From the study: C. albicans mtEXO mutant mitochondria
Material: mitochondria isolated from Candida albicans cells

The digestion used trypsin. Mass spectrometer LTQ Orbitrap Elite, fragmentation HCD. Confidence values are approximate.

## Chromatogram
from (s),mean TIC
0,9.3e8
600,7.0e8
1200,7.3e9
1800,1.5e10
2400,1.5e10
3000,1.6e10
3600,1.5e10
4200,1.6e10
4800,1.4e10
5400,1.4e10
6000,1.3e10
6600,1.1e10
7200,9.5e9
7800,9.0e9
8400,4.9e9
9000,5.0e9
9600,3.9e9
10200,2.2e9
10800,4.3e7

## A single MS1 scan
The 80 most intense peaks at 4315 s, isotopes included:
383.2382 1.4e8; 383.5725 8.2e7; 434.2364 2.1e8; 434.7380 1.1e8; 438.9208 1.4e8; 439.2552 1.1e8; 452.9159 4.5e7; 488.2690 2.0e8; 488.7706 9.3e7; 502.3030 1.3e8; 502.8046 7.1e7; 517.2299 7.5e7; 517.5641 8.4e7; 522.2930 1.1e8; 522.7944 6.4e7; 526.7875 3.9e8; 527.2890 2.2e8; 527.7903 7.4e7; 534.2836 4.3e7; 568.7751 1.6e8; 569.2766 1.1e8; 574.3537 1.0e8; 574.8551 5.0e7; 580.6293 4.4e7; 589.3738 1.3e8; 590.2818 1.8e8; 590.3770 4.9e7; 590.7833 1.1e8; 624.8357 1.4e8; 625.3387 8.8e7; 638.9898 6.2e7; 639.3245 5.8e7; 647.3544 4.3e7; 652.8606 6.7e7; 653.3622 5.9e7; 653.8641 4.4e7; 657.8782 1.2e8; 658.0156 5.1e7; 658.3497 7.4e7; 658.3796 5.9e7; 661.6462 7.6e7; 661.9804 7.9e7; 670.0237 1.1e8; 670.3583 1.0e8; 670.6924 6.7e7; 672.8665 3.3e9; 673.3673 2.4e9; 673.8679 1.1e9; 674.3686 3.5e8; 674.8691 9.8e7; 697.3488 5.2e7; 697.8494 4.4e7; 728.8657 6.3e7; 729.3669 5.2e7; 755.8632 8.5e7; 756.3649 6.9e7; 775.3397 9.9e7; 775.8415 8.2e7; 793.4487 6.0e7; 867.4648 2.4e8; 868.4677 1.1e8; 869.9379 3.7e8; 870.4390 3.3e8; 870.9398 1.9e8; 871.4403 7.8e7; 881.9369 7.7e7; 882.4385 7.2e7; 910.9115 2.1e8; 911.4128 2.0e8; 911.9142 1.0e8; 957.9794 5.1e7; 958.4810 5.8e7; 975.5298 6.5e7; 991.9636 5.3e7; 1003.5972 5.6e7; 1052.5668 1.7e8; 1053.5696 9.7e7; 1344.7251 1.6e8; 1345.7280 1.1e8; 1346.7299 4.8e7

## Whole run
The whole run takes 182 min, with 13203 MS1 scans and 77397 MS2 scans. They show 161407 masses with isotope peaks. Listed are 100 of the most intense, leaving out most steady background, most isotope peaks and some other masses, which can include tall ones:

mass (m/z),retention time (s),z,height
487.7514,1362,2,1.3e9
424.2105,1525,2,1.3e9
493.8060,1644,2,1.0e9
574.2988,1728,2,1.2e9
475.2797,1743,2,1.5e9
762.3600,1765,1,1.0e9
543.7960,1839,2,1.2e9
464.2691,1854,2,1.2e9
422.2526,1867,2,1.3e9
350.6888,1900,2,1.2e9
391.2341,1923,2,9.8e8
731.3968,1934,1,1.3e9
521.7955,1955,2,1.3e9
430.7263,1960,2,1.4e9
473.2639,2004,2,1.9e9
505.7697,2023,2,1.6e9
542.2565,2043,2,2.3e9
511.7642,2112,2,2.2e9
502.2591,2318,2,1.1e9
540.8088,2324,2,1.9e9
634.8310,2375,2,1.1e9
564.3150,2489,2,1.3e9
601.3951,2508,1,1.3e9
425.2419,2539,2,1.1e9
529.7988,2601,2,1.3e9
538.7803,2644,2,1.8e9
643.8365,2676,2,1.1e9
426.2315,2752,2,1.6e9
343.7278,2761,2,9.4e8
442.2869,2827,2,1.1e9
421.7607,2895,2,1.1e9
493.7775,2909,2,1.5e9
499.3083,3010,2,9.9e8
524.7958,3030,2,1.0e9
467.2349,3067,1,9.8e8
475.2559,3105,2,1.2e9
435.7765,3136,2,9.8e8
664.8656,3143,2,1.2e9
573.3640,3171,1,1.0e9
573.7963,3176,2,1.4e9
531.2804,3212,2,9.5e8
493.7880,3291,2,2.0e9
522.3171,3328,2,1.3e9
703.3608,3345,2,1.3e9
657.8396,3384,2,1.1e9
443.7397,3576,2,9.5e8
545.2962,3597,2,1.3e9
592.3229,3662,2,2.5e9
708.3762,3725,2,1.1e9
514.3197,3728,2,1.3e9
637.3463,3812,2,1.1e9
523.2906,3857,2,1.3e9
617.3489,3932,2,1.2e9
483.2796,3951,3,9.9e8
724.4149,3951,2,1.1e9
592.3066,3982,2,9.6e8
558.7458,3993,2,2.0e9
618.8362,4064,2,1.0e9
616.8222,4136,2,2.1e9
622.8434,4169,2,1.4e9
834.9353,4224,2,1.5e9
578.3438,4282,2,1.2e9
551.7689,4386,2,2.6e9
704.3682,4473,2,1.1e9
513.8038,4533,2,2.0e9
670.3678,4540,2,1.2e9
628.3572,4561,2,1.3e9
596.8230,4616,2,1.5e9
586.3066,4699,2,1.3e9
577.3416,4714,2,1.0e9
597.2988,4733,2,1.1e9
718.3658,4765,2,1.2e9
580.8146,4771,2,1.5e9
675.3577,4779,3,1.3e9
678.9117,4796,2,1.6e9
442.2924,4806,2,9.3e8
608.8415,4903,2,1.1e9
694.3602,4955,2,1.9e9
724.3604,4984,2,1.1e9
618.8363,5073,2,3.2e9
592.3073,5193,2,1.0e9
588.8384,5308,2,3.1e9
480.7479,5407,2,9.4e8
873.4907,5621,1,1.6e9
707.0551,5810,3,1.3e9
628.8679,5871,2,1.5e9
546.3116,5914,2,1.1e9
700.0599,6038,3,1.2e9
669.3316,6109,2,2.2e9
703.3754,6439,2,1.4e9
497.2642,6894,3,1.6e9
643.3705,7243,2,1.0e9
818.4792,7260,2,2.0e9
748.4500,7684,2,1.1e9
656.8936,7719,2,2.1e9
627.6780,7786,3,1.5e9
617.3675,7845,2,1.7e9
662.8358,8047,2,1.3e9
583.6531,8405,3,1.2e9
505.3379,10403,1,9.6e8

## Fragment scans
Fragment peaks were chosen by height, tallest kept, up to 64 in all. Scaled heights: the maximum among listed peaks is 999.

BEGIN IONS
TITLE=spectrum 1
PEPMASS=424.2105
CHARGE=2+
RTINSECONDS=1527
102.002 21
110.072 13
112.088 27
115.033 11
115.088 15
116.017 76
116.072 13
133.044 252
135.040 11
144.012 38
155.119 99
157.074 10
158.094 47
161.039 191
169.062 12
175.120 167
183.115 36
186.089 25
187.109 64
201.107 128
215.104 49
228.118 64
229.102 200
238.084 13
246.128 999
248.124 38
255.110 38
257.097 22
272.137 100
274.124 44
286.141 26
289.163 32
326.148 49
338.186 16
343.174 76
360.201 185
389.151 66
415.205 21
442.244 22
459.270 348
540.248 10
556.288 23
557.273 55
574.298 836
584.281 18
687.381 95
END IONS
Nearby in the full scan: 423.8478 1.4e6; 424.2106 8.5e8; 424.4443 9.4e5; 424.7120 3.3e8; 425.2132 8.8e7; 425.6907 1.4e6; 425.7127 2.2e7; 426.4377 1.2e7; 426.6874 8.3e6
Annotation:
mz,ion
175.120,y1 +R
289.163,y2 +N
360.201,y3 +A
459.270,y4 +V
574.298,y5 +D
687.381,y6 +I
274.124,b2 +C(+57.02)I
389.151,b3 +D
158.094,y1-NH3
272.137,y2-NH3
343.174,y3-NH3
442.244,y4-NH3
556.288,y5-H2O
557.273,y5-NH3
133.044,a1
246.128,a2
415.205,prec-H2O++
186.089,internal AN
187.109,internal DV-CO
215.104,internal DV
286.141,internal DVA
112.088,imm. R-NH3
Proposed peptides:
1) C(+57.02)IDVANR: 99%

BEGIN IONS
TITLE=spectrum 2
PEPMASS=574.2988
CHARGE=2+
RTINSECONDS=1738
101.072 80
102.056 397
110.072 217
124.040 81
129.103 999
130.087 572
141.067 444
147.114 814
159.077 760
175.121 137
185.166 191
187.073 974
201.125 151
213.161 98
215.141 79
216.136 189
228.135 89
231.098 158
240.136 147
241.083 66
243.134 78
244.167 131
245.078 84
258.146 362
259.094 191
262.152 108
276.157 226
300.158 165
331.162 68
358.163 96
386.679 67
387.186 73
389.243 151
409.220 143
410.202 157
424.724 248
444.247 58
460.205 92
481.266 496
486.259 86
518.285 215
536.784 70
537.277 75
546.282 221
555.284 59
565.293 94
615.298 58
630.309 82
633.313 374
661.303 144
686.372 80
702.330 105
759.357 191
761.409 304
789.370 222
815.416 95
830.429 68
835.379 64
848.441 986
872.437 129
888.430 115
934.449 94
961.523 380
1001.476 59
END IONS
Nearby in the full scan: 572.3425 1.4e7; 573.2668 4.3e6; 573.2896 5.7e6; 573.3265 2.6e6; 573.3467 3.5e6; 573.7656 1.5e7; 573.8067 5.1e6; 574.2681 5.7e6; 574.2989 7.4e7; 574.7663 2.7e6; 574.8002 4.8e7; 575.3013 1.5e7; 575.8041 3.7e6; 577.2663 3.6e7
Annotation:
mz,ion
147.114,y1 +K
276.157,y2 +E
389.243,y3 +L
518.285,y4 +E
633.313,y5 +D
761.409,y6 +K
848.441,y7 +S
424.724,y7++
961.523,y8 +L
481.266,y8++
187.073,b2 +GE
300.158,b3 +L
387.186,b4 +S
258.146,b5++ +K
630.309,b6 +D
759.357,b7 +E
872.437,b8 +L
1001.476,b9 +E
129.103,y1-H2O
130.087,y1-NH3
615.298,y5-H2O
830.429,y7-H2O
536.784,y9-H2O++
537.277,y9-NH3++
159.077,a2
565.293,prec-H2O++
201.125,internal LS
215.141,internal EL-CO
216.136,internal SK
243.134,internal EL
245.078,internal DE
331.162,internal SKD
358.163,internal DEL
444.247,internal LSKD
460.205,internal SKDE
486.259,internal KDEL
102.056,imm. E
Proposed peptides:
1) GELSKDELEK: 99%

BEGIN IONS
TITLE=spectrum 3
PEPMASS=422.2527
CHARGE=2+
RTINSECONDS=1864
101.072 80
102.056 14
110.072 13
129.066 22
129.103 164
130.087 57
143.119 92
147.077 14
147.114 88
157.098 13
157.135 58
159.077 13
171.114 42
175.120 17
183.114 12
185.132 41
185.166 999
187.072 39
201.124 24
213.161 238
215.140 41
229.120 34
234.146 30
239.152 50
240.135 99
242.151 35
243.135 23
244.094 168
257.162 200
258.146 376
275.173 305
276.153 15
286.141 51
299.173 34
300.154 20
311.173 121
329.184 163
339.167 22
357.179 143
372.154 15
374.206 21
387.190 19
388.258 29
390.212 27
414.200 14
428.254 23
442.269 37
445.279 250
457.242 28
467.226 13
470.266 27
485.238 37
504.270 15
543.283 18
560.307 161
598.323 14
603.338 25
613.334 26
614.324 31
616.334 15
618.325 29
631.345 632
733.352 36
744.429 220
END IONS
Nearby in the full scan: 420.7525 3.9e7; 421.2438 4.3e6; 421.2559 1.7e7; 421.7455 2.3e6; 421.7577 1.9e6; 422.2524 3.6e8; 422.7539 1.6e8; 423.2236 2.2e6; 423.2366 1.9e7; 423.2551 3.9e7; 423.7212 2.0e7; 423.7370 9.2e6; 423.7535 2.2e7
Annotation:
mz,ion
147.114,y1 +K
275.173,y2 +Q
388.258,y3 +I
445.279,y4 +G
560.307,y5 +D
631.345,y6 +A
744.429,y7 +L
213.161,b2 +VL
129.103,y1-H2O
130.087,y1-NH3
257.162,y2-H2O
258.146,y2-NH3
428.254,y4-NH3
543.283,y5-NH3
613.334,y6-H2O
614.324,y6-NH3
185.166,a2
143.119,internal GI-CO
157.135,internal LA-CO
159.077,internal AD-CO
171.114,internal GI
185.132,internal LA
187.072,internal AD
242.151,internal IQ
244.094,internal ADG
286.141,internal DGI
299.173,internal GIQ
357.179,internal LADG
414.200,internal DGIQ
101.072,imm. Q
Proposed peptides:
1) VLADGIQK: 99%

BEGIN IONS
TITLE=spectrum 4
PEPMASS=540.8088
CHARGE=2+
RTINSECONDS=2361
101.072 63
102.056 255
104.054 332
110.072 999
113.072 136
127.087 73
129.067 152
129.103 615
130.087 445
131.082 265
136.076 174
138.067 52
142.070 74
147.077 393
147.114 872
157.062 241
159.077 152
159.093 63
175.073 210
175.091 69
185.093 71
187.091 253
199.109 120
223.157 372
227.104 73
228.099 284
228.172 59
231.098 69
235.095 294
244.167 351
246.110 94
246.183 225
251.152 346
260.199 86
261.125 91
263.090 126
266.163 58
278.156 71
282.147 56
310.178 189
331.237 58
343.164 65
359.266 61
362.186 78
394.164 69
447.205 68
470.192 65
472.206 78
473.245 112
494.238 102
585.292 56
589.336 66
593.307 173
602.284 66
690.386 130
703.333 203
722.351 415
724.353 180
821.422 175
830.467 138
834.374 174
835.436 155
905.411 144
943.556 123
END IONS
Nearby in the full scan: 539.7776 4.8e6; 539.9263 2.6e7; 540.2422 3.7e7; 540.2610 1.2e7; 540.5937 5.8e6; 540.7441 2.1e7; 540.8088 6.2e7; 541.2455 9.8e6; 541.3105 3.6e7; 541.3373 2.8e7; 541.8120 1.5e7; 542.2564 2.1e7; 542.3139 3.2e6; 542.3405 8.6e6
Annotation:
mz,ion
147.114,y1 +K
246.183,y2 +V
359.266,y3 +I
830.467,y7
943.556,y8 +L
251.152,b2 +HL
494.238,b4 +EN
593.307,b5 +V
722.351,b6 +E
835.436,b7 +I
129.103,y1-H2O
130.087,y1-NH3
228.172,y2-H2O
362.186,b3-H2O
223.157,a2
343.164,internal ENV
472.206,internal ENVE
102.056,imm. E
110.072,imm. H
Proposed peptides:
1) HLENVEIVK: 99%
Another precursor seems to contribute: SSAMTEYYK, 2+, precursor 540.24. Ions: b2 175.073, b3 246.110, y2 310.178, y3 473.245, y4 602.284, y5 703.333, y6 834.374, y7 905.411

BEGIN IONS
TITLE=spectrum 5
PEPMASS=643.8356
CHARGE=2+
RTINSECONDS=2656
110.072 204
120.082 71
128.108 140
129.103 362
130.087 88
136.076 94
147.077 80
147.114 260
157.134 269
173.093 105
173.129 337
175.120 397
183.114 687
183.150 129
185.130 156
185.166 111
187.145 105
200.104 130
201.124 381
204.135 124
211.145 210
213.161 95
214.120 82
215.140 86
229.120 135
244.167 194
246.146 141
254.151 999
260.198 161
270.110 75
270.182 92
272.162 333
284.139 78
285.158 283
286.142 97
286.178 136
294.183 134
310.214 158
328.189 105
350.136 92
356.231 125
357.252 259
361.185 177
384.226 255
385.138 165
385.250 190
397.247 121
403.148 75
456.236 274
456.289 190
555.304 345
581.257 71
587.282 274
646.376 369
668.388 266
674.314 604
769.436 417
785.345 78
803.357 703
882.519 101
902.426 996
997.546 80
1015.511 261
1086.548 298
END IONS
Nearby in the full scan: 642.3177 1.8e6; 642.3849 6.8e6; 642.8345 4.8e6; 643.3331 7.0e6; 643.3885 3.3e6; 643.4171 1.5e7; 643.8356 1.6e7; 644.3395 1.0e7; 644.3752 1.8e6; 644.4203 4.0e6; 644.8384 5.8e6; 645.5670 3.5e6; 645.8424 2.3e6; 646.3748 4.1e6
Annotation:
mz,ion
175.120,y1 +R
361.185,y3 +GE
587.282,y5 +PE
674.314,y6 +S
803.357,y7 +E
902.426,y8 +V
1015.511,y9 +I
1086.548,y10 +A
201.124,b2 +VT
272.162,b3 +A
385.250,b4 +I
785.345,y7-H2O
183.114,b2-H2O
254.151,b3-H2O
173.129,a2
244.167,a3
357.252,a4
157.134,internal AI-CO
173.093,internal TA
185.130,internal AI
185.166,internal IV-CO
213.161,internal IV
229.120,internal VE
286.178,internal TAI
Proposed peptides:
1) VTAIVESPEGER: 99%
Another precursor seems to contribute: EGTDLTIVGHSR, 2+, precursor 642.83. Ions: b4 403.148, y4 456.236, y5 555.304, y6 668.388, y7 769.436, y8 882.519, y9 997.546

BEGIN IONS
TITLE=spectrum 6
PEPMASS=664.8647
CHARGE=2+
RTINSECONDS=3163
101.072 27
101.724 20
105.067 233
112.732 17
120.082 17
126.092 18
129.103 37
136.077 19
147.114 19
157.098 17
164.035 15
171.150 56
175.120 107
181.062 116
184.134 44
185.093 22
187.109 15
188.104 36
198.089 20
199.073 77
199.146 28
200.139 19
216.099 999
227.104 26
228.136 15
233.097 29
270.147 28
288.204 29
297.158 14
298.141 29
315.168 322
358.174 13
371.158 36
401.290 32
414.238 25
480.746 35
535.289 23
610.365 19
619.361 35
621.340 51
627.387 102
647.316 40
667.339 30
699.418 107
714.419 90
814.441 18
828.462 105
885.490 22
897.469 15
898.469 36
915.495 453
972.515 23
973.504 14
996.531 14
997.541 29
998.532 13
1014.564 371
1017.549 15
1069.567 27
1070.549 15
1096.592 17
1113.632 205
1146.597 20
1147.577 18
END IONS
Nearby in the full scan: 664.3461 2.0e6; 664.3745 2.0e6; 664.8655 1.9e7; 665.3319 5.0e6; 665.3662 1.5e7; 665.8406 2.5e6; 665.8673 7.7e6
Annotation:
mz,ion
175.120,y1 +R
288.204,y2 +I
401.290,y3 +I
627.387,y5 +PE
714.419,y6 +S
828.462,y7 +N
915.495,y8 +S
1014.564,y9 +V
1113.632,y10 +V
216.099,b2 +SQ
315.168,b3 +V
414.238,b4 +V
610.365,y5-NH3
898.469,y8-NH3
997.541,y9-NH3
198.089,b2-H2O
199.073,b2-NH3
297.158,b3-H2O
298.141,b3-NH3
188.104,a2
157.098,internal SP-CO
171.150,internal VV-CO
185.093,internal SP
187.109,internal VS
199.146,internal VV
200.139,internal QV-CO
227.104,internal PE
228.136,internal QV
101.072,imm. Q
Proposed peptides:
1) SQVVSNSPEIIR: 99%

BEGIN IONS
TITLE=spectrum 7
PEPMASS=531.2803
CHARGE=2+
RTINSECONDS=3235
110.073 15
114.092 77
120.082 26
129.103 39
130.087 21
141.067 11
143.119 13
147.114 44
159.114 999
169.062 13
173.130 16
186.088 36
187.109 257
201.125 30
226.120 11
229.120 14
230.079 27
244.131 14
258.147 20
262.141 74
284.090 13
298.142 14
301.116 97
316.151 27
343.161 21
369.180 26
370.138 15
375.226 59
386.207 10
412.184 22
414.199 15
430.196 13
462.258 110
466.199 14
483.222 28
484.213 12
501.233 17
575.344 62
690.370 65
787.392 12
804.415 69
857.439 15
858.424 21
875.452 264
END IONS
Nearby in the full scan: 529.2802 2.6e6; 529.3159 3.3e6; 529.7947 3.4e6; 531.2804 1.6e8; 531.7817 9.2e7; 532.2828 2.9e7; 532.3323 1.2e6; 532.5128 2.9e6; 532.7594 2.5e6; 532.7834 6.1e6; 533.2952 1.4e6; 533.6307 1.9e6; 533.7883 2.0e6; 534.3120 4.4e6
Annotation:
mz,ion
147.114,y1 +K
262.141,y2 +D
375.226,y3 +L
462.258,y4 +S
575.344,y5 +L
690.370,y6 +D
804.415,y7 +N
875.452,y8 +A
187.109,b2 +SV
258.147,b3 +A
129.103,y1-H2O
130.087,y1-NH3
244.131,y2-H2O
787.392,y7-NH3
857.439,y8-H2O
858.424,y8-NH3
159.114,a2
173.130,internal LS-CO
186.088,internal AN
201.125,internal LS
229.120,internal DL
230.079,internal ND
298.142,internal DLS-H2O
301.116,internal AND
316.151,internal DLS
343.161,internal NDL
414.199,internal ANDL
430.196,internal NDLS
Proposed peptides:
1) SVANDLSLDK: 99%

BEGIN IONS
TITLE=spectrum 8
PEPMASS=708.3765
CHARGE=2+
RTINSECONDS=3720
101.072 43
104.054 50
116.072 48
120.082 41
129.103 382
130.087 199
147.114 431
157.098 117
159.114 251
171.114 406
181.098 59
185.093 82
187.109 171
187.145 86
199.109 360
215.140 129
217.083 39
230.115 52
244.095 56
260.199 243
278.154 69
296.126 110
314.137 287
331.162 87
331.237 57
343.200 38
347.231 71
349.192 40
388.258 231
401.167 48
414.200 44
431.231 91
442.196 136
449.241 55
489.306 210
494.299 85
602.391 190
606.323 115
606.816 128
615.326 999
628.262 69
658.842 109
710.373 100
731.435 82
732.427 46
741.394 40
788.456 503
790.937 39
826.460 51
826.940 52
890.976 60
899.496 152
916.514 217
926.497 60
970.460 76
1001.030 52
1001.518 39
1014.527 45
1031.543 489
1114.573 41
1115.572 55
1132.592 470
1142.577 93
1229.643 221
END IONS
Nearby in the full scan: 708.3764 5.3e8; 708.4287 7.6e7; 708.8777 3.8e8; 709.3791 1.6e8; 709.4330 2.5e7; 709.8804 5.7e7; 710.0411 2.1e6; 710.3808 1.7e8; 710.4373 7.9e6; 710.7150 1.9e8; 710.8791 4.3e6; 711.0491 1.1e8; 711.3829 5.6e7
Annotation:
mz,ion
147.114,y1 +K
260.199,y2 +L
331.237,y3 +A
388.258,y4 +G
489.306,y5 +T
602.391,y6 +L
731.435,y7 +E
788.456,y8 +G
916.514,y9 +Q
1031.543,y10 +D
1132.592,y11 +T
1229.643,y12 +P
615.326,y12++
658.842,y13++ +S
187.109,b2 +VS
129.103,y1-H2O
130.087,y1-NH3
899.496,y9-NH3
1114.573,y11-H2O
1115.572,y11-NH3
606.323,y12-H2O++
606.816,y12-NH3++
159.114,a2
157.098,internal SP-CO
171.114,internal PT-CO
181.098,internal PT-H2O
185.093,internal SP
187.145,internal LT-CO
199.109,internal PT
215.140,internal LT
217.083,internal TD
230.115,internal TGA
244.095,internal DQ
296.126,internal PTD-H2O
314.137,internal PTD
343.200,internal LTGA
401.167,internal SPTD
442.196,internal PTDQ
628.262,internal PTDQGE
101.072,imm. Q
Proposed peptides:
1) VSPTDQGELTGALK: 99%

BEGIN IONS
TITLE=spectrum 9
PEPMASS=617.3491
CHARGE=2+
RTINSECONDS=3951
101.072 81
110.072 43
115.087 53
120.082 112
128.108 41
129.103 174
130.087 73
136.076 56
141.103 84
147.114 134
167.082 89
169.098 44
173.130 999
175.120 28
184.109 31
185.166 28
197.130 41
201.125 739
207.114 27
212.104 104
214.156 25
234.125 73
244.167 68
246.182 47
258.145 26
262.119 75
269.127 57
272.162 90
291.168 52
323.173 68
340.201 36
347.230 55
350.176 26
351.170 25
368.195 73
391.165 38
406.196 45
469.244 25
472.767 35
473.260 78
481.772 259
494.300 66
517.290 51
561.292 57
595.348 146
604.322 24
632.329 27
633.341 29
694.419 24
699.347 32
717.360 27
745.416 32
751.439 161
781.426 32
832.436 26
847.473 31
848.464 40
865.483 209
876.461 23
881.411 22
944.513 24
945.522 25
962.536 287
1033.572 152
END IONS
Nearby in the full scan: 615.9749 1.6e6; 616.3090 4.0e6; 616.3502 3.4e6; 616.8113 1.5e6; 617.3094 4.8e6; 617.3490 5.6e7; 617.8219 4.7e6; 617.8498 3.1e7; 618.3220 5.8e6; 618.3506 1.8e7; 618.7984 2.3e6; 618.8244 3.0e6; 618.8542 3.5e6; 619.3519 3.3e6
Annotation:
mz,ion
147.114,y1 +K
246.182,y2 +V
347.230,y3 +T
494.300,y4 +F
595.348,y5 +T
694.419,y6 +V
751.439,y7 +G
865.483,y8 +N
962.536,y9 +P
481.772,y9++
1033.572,y10 +A
517.290,y10++
201.125,b2 +TV
272.162,b3 +A
129.103,y1-H2O
130.087,y1-NH3
847.473,y8-H2O
472.767,y9-H2O++
473.260,y9-NH3++
173.130,a2
244.167,a3
141.103,internal AP-CO
169.098,internal AP
184.109,internal PN-CO
212.104,internal PN
258.145,internal GVT
269.127,internal PNG
350.176,internal TFT
368.195,internal PNGV
469.244,internal PNGVT
120.082,imm. F
Proposed peptides:
1) TVAPNGVTFTVK: 99%

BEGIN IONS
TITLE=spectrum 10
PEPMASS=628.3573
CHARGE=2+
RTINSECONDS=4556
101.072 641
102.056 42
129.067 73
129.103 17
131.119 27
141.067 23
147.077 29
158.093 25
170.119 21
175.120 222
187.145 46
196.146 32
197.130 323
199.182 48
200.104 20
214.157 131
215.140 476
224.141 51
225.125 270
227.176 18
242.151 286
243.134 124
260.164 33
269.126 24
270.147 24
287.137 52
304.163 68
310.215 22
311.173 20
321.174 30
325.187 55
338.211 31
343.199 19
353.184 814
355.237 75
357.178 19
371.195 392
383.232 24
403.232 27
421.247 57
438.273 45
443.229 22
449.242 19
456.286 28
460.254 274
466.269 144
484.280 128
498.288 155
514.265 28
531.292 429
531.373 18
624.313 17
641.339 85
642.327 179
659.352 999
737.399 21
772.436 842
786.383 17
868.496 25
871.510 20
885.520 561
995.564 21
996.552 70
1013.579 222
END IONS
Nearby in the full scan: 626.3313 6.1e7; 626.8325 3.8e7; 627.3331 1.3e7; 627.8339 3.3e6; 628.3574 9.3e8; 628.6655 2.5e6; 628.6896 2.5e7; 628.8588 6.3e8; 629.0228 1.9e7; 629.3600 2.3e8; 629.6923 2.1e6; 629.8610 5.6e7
Annotation:
mz,ion
175.120,y1 +R
304.163,y2 +E
403.232,y3 +V
460.254,y4 +G
531.292,y5 +A
659.352,y6 +Q
772.436,y7 +I
885.520,y8 +L
1013.579,y9 +Q
243.134,b2 +EL
371.195,b3 +Q
484.280,b4 +L
158.093,y1-NH3
287.137,y2-NH3
443.229,y4-NH3
514.265,y5-NH3
641.339,y6-H2O
642.327,y6-NH3
321.174,y6-H2O++
868.496,y8-NH3
995.564,y9-H2O
996.552,y9-NH3
498.288,y9-H2O++
225.125,b2-H2O
353.184,b3-H2O
466.269,b4-H2O
102.056,a1
215.140,a2
343.199,a3
456.286,a4
129.067,internal AG
199.182,internal LI-CO
200.104,internal QA
214.157,internal LQ-CO
227.176,internal LI
242.151,internal LQ
355.237,internal LQL
357.178,internal AGVE
101.072,imm. Q
Proposed peptides:
1) ELQLIQAGVER: 99%

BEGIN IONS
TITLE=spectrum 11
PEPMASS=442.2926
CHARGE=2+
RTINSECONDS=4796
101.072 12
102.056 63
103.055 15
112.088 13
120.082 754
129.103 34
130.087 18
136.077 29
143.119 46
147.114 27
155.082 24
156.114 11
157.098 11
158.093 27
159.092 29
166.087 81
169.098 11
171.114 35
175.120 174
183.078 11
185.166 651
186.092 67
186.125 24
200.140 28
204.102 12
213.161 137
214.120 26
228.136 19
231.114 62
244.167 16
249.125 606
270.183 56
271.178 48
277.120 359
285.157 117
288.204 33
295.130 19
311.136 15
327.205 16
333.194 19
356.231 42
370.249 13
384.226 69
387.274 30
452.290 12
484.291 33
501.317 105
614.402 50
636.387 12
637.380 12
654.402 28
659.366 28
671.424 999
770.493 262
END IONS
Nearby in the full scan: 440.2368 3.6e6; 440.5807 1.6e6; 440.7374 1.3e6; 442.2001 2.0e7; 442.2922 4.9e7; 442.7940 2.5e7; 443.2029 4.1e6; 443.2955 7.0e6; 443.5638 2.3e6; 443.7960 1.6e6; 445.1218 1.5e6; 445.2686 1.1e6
Annotation:
mz,ion
175.120,y1 +R
288.204,y2 +L
387.274,y3 +V
501.317,y4 +N
614.402,y5 +L
671.424,y6 +G
770.493,y7 +V
213.161,b2 +IV
270.183,b3 +G
158.093,y1-NH3
271.178,y2-NH3
370.249,y3-NH3
484.291,y4-NH3
654.402,y6-NH3
185.166,a2
129.103,internal VG-CO
143.119,internal GL-CO
157.098,internal VG
171.114,internal GL
186.125,internal NV-CO
200.140,internal LN-CO
214.120,internal NV
228.136,internal LN
285.157,internal GLN
327.205,internal LNV
384.226,internal VGLN
112.088,imm. R-NH3
Proposed peptides:
1) IVGLNVLR: 99%

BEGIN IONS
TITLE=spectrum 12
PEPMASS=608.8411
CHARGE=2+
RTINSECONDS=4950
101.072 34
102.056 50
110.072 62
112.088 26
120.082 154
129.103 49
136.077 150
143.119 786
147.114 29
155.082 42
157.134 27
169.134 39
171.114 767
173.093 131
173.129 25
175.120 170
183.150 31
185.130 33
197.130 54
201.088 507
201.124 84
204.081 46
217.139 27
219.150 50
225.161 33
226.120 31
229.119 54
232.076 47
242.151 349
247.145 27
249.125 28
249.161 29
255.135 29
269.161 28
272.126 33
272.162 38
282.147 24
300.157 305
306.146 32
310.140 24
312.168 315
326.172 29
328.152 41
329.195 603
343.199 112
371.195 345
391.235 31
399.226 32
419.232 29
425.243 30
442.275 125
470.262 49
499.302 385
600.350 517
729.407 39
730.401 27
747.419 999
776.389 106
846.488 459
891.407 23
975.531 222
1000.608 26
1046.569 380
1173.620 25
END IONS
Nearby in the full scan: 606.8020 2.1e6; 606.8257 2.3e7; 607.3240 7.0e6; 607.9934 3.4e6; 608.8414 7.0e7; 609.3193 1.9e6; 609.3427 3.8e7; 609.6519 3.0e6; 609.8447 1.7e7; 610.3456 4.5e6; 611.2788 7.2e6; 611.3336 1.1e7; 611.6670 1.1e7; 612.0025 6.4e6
Annotation:
mz,ion
175.120,y1 +R
329.195,y3 +PG
442.275,y4 +I
499.302,y5 +G
600.350,y6 +T
747.419,y7 +F
846.488,y8 +V
975.531,y9 +E
1046.569,y10 +A
171.114,b2 +AV
242.151,b3 +A
371.195,b4 +E
470.262,b5 +V
312.168,y3-NH3
729.407,y7-H2O
143.119,a2
343.199,a4
155.082,internal PG
173.093,internal AE-CO
201.088,internal AE
201.124,internal EV-CO
219.150,internal VF-CO
229.119,internal EV
247.145,internal VF
249.125,internal FT
272.162,internal TGI
282.147,internal VAE-H2O
300.157,internal VAE
306.146,internal FTG
399.226,internal VAEV
419.232,internal FTGI
102.056,imm. E
112.088,imm. R-NH3
120.082,imm. F
Proposed peptides:
1) AVAEVFTGIPGR: 99%

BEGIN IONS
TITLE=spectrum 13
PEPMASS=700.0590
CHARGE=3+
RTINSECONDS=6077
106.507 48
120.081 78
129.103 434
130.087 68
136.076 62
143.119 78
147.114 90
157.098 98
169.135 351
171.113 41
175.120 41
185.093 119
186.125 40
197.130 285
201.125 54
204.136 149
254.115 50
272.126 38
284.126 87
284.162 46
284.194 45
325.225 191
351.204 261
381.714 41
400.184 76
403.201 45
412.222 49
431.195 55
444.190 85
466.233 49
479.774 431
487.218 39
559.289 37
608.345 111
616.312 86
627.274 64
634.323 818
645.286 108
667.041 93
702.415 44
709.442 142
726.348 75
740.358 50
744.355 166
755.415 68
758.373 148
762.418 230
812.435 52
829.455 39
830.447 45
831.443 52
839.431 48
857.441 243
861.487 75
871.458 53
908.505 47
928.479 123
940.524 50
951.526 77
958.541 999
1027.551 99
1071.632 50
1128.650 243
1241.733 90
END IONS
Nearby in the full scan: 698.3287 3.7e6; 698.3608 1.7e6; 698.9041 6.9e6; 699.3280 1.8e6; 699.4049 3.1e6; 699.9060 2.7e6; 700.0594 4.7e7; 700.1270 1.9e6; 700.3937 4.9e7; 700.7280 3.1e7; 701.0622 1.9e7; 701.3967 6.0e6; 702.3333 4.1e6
Annotation:
mz,ion
147.114,y1 +K
204.136,y2 +G
351.204,y3 +F
466.233,y4 +D
634.323,y6 +PA
762.418,y7 +K
381.714,y7++
861.487,y8 +V
958.541,y9 +P
479.774,y9++
1071.632,y10 +I
1128.650,y11 +G
1241.733,y12 +I
951.526,y20++
667.041,y21+++ +P
197.130,b2 +VP
284.162,b3 +S
744.355,b9
857.441,b10 +L
1027.551,b12 +IG
129.103,y1-H2O
130.087,y1-NH3
186.125,y2-H2O
616.312,y6-H2O
940.524,y9-H2O
726.348,b9-H2O
839.431,b10-H2O
169.135,a2
143.119,internal IG-CO
157.098,internal PS-CO
171.113,internal IG
185.093,internal PS
254.115,internal PSS-H2O
272.126,internal PSS
284.126,internal PAD
325.225,internal PVK
400.184,internal PSSGA
412.222,internal KPAD
431.195,internal PADF
487.218,internal PSSGAS
608.345,internal PVKPAD
120.081,imm. F
Proposed peptides:
1) VPSSGASSALIGIPVKPADFGK: 99%

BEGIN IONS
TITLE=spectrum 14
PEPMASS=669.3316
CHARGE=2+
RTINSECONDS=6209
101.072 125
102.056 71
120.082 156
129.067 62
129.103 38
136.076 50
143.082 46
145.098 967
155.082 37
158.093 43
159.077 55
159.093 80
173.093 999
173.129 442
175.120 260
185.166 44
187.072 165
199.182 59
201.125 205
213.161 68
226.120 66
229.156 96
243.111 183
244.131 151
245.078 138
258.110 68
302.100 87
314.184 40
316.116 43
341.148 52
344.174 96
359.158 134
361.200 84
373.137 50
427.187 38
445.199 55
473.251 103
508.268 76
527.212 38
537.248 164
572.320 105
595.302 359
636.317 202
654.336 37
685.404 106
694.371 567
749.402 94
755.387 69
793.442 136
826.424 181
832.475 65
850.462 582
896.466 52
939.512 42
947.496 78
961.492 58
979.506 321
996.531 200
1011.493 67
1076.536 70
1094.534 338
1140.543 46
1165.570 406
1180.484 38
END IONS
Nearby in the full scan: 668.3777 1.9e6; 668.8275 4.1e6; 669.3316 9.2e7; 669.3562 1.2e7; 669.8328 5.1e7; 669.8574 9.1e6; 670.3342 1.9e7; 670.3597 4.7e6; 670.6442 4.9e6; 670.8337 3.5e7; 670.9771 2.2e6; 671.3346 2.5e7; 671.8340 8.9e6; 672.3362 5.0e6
Annotation:
mz,ion
175.120,y1 +R
361.200,y2 +W
508.268,y3 +F
595.302,y4 +S
694.371,y5 +V
793.442,y6 +V
850.462,y7 +G
979.506,y8 +E
1094.534,y9 +D
1165.570,y10 +A
173.093,b2 +TA
244.131,b3 +A
359.158,b4 +D
158.093,y1-NH3
344.174,y2-NH3
961.492,y8-H2O
155.082,b2-H2O
226.120,b3-H2O
341.148,b4-H2O
527.212,b6-H2O
145.098,a2
143.082,internal AA
159.077,internal AD-CO
187.072,internal AD
245.078,internal DE
258.110,internal AAD
302.100,internal DEG
316.116,internal ADE
373.137,internal ADEG
102.056,imm. E
120.082,imm. F
159.093,imm. W
Proposed peptides:
1) TAADEGVVSFWR: 99%

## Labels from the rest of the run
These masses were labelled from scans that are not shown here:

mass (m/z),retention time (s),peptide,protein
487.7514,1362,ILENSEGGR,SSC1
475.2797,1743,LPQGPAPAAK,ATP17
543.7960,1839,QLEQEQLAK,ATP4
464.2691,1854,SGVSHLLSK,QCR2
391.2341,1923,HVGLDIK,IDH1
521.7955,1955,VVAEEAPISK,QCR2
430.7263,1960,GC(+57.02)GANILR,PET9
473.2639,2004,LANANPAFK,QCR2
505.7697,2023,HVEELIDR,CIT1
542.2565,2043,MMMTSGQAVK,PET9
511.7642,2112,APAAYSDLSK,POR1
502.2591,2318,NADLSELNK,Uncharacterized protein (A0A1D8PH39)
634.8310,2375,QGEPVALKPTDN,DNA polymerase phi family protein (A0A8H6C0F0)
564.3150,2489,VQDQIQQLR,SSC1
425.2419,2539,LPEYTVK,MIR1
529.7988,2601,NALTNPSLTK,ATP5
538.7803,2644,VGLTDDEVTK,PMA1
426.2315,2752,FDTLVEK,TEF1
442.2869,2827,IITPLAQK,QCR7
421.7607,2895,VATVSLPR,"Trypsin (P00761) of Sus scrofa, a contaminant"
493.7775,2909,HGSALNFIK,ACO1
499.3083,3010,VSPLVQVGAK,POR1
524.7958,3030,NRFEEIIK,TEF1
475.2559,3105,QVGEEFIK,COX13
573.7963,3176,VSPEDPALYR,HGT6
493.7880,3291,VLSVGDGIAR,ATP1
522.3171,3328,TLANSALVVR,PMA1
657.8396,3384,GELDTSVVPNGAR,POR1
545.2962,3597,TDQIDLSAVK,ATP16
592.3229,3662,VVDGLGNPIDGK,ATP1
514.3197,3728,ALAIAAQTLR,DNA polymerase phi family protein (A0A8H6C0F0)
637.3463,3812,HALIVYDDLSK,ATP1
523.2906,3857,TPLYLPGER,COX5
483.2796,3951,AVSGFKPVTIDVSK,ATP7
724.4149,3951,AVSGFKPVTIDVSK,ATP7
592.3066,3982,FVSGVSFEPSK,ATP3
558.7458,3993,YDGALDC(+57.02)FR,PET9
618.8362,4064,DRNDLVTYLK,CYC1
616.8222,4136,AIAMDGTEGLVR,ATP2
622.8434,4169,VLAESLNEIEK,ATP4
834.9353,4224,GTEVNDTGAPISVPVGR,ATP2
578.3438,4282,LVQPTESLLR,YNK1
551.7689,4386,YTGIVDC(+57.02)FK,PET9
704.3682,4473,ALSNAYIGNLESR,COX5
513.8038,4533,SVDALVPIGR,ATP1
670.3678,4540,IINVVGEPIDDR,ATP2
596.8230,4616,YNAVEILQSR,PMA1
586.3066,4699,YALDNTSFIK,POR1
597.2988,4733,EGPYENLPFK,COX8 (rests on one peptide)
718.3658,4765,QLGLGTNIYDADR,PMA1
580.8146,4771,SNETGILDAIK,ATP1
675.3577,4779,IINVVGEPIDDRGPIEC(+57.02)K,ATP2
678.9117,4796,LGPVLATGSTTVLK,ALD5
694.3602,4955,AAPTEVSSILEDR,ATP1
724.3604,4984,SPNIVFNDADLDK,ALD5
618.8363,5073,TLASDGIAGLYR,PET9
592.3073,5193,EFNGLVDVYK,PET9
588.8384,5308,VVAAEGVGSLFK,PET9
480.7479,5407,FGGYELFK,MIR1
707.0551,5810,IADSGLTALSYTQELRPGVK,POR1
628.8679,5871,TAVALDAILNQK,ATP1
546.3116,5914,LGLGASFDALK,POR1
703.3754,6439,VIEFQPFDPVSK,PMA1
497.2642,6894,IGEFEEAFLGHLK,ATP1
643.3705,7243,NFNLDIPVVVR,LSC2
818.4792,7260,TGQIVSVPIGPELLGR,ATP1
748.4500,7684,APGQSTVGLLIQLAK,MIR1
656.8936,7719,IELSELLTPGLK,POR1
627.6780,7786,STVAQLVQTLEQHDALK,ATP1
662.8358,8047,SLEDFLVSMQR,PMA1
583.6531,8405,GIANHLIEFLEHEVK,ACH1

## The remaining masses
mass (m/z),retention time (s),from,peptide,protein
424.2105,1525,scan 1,C(+57.02)IDVANR,ALD5
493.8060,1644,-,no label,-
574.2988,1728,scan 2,GELSKDELEK,ATP1
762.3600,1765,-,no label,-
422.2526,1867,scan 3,VLADGIQK,Hinge domain of cleavage stimulation factor subunit 2 family protein (A0A8H6BVK0)
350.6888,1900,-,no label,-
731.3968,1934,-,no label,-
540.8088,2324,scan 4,HLENVEIVK,ACO1
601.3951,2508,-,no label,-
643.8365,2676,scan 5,VTAIVESPEGER,PMA1
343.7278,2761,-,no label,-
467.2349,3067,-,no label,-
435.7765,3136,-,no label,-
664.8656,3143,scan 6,SQVVSNSPEIIR,ACH1
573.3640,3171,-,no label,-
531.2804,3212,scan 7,SVANDLSLDK,ATP5
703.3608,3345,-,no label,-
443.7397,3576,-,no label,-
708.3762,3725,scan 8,VSPTDQGELTGALK,MCR1
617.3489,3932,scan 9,TVAPNGVTFTVK,POR1
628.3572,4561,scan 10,ELQLIQAGVER,HGT6
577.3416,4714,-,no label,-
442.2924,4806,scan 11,IVGLNVLR,SSC1
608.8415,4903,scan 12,AVAEVFTGIPGR,ATP2
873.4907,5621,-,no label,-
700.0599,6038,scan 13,VPSSGASSALIGIPVKPADFGK,QCR2
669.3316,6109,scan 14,TAADEGVVSFWR,PET9
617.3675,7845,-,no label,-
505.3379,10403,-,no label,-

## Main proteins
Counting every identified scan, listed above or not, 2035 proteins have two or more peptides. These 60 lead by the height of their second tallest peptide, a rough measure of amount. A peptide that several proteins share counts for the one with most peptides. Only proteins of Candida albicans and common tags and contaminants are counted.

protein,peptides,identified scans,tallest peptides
"ADP/ATP translocase (PET9, Q5A516)",40,329,3.4e9 3.2e9 3.1e9
"Mitochondrial outer membrane protein porin (POR1, P83781)",39,321,2.2e9 2.1e9 1.3e9
"ATP synthase subunit alpha (ATP1, A0A1D8PDC4)",58,684,2.5e9 2.0e9 2.0e9
"Elongation factor 1-alpha 1 (TEF1, P0CY35)",44,376,2.3e9 1.9e9 1.6e9
"ATP synthase subunit beta (ATP2, A0A1D8PKZ9)",61,603,2.1e9 1.8e9 1.5e9
"Plasma membrane ATPase 1 (PMA1, P28877)",65,575,2.0e9 1.8e9 1.5e9
"Aconitate hydratase, mitochondrial (ACO1, P82611)",59,350,1.9e9 1.5e9 9.4e8
"Aldehyde dehydrogenase (NAD(P)(+)) (ALD5, A0A1D8PGT5)",57,447,1.6e9 1.3e9 1.1e9
"Heat shock protein SSC1, mitochondrial (SSC1, P83784)",55,389,1.3e9 1.3e9 9.3e8
"Cytochrome b-c1 complex subunit 2, mitochondrial (QCR2, P83782)",34,201,1.9e9 1.3e9 1.2e9
"Hexose transporter (HGT6, Q5AD47)",20,73,1.4e9 1.3e9 7.1e8
"Acetyl-CoA hydrolase (ACH1, P83773)",42,152,1.2e9 1.2e9 6.5e8
"ATP synthase subunit 4 (ATP4, Q59ZE0)",22,82,1.4e9 1.2e9 8.2e8
"Mitochondrial thiamine pyrophosphate carrier 1 (MIR1, Q5AP79)",34,199,1.9e9 1.1e9 1.1e9
"Cytochrome c oxidase subunit Va (COX5, Q5APK5)",14,70,1.3e9 1.1e9 5.9e8
"DNA polymerase phi family protein (FOB64_001872, A0A8H6C0F0)",5,12,1.3e9 1.1e9 5.8e8
"Nucleoside diphosphate kinase (YNK1, Q5AG68)",18,51,1.2e9 9.6e8 9.2e8
"ATP synthase subunit 5, mitochondrial (ATP5, Q5A7P7)",17,104,1.3e9 9.5e8 6.5e8
"Cytochrome b-c1 complex subunit 7, mitochondrial (QCR7, Q5ABS1)",23,59,1.1e9 9.1e8 8.9e8
"Heat shock protein 60, mitochondrial (HSP60, O74261)",46,224,9.2e8 8.7e8 6.1e8
"37 kDa cell surface protein (CSP37, P53707)",26,96,9.2e8 8.6e8 5.5e8
"Lipid-binding protein (PIL1, A0A1D8PDD1)",28,110,1.1e9 8.5e8 6.2e8
"Malate dehydrogenase (MDH1-1, Q5AMP4)",32,182,8.5e8 8.3e8 7.6e8
"ATP synthase subunit d, mitochondrial (ATP7, Q59PV8)",13,65,1.1e9 8.2e8 7.7e8
"Dihydrolipoyl dehydrogenase (LPD1, Q59RQ6)",33,221,8.7e8 8.1e8 6.8e8
"Succinate--CoA ligase [ADP-forming] subunit beta, mitochondrial (LSC2, A0A1D8PTB5)",35,147,1.0e9 8.1e8 7.9e8
"Cytochrome c oxidase subunit (COX13, Q5ALV9)",17,54,1.2e9 8.1e8 6.6e8
"Citrate synthase (CIT1, A0A1D8PSH3)",36,173,1.6e9 7.9e8 6.7e8
"Isocitrate dehydrogenase [NAD] subunit 2, mitochondrial (IDH2, A0A1D8PGS5)",36,197,7.8e8 7.5e8 7.2e8
"Ecm33p (ECM33, A0A1D8PCY4)",16,193,8.3e8 7.5e8 6.0e8
"Isocitrate dehydrogenase [NAD] subunit 1, mitochondrial (IDH1, A0A1D8PEM5)",26,179,9.8e8 7.2e8 6.4e8
"Mitochondrial outer membrane protein OM14 C-terminal domain-containing protein (CAALFM_C101490WA, Q5A8Z9)",21,113,7.8e8 7.2e8 3.5e8
"Cytochrome c (CYC1, P53698)",12,52,1.0e9 7.1e8 6.5e8
"Lipid-binding protein (LSP1, Q59KV8)",17,55,7.3e8 7.0e8 6.6e8
"Elongation factor Tu (TUF1, Q5ABC3)",37,171,7.1e8 6.9e8 5.2e8
"Acetyltransferase component of pyruvate dehydrogenase complex (LAT1, Q5AGX8)",19,99,7.6e8 6.8e8 5.3e8
"Succinate--CoA ligase [ADP-forming] subunit alpha, mitochondrial (LSC1, Q5A8X6)",17,111,7.0e8 6.6e8 6.3e8
"ATP synthase subunit delta, mitochondrial (ATP16, A0A1D8PUD2)",7,50,1.3e9 6.5e8 3.7e8
"Pyruvate dehydrogenase E1 component subunit beta (PDB1, Q5A5V6)",25,95,6.6e8 6.2e8 4.9e8
"NADH-cytochrome b5 reductase 2 (MCR1, Q59M70)",22,61,1.1e9 6.2e8 4.3e8
"Peroxisomal catalase (CAT1, O13289)",43,168,6.4e8 6.1e8 5.0e8
"ATP-dependent RNA helicase eIF4A (TIF1, P87206)",31,98,8.3e8 6.0e8 5.0e8
"Ketol-acid reductoisomerase, mitochondrial (ILV5, A0A1D8PPG7)",28,184,8.2e8 5.8e8 5.8e8
"Cytochrome c oxidase subunit 4, mitochondrial (COX4, Q5ALV5)",13,76,5.7e8 5.3e8 5.2e8
"TMEM205-like domain-containing protein (CAALFM_C113190WA, A0A1D8PFM0)",5,14,5.8e8 5.3e8 2.4e8
"Cytochrome c oxidase subunit 6, mitochondrial (COX6, A0A1D8PH08)",15,84,5.3e8 5.2e8 4.5e8
"Hinge domain of cleavage stimulation factor subunit 2 family protein (FOB64_003970, A0A8H6BVK0)",23,46,1.3e9 5.2e8 4.3e8
"Hsp70 chaperone Ssb (SSB1, Q5A397)",27,72,5.4e8 5.1e8 2.9e8
"Cytochrome c oxidase subunit 1 (COX1, P0C8K9)",9,18,5.5e8 5.0e8 4.3e8
"Aspartate transaminase (AAT1, A0A1D8PHC9)",41,113,5.0e8 4.9e8 4.7e8
"Cytochrome b-c1 complex reductase subunit, mitochondrial (COR1, A0A1D8PP59)",47,395,5.4e8 4.8e8 4.5e8
"2-oxoglutarate dehydrogenase, mitochondrial (KGD1, A0A1D8PJ26)",57,166,4.8e8 4.8e8 3.8e8
"10 kDa heat shock protein, mitochondrial (CAALFM_C114090WA, A0A1D8PFU8)",9,22,7.9e8 4.8e8 4.6e8
"F1F0 ATP synthase subunit i (ATP18, A0A1D8PG50)",5,24,6.2e8 4.7e8 3.8e8
"Thioredoxin (TRX1, A0A1D8PU69)",8,23,5.4e8 4.7e8 4.6e8
"NADH-ubiquinone oxidoreductase 78 kDa subunit, mitochondrial (CAALFM_CR10140WA, A0A1D8PU51)",46,130,5.7e8 4.6e8 4.4e8
"Cytochrome c peroxidase, mitochondrial (CCP1, Q5AEN1)",32,123,5.6e8 4.4e8 3.3e8
"Pyruvate dehydrogenase E1 component subunit alpha (PDA1, Q5A0Z9)",28,120,5.3e8 4.4e8 3.8e8
"Translocase of outer membrane 40 kDa subunit (TOM40, Q5AH14)",14,68,6.8e8 4.4e8 2.4e8
"Succinate dehydrogenase [ubiquinone] iron-sulfur subunit, mitochondrial (SDH2, Q59QN7)",17,58,5.3e8 4.4e8 4.4e8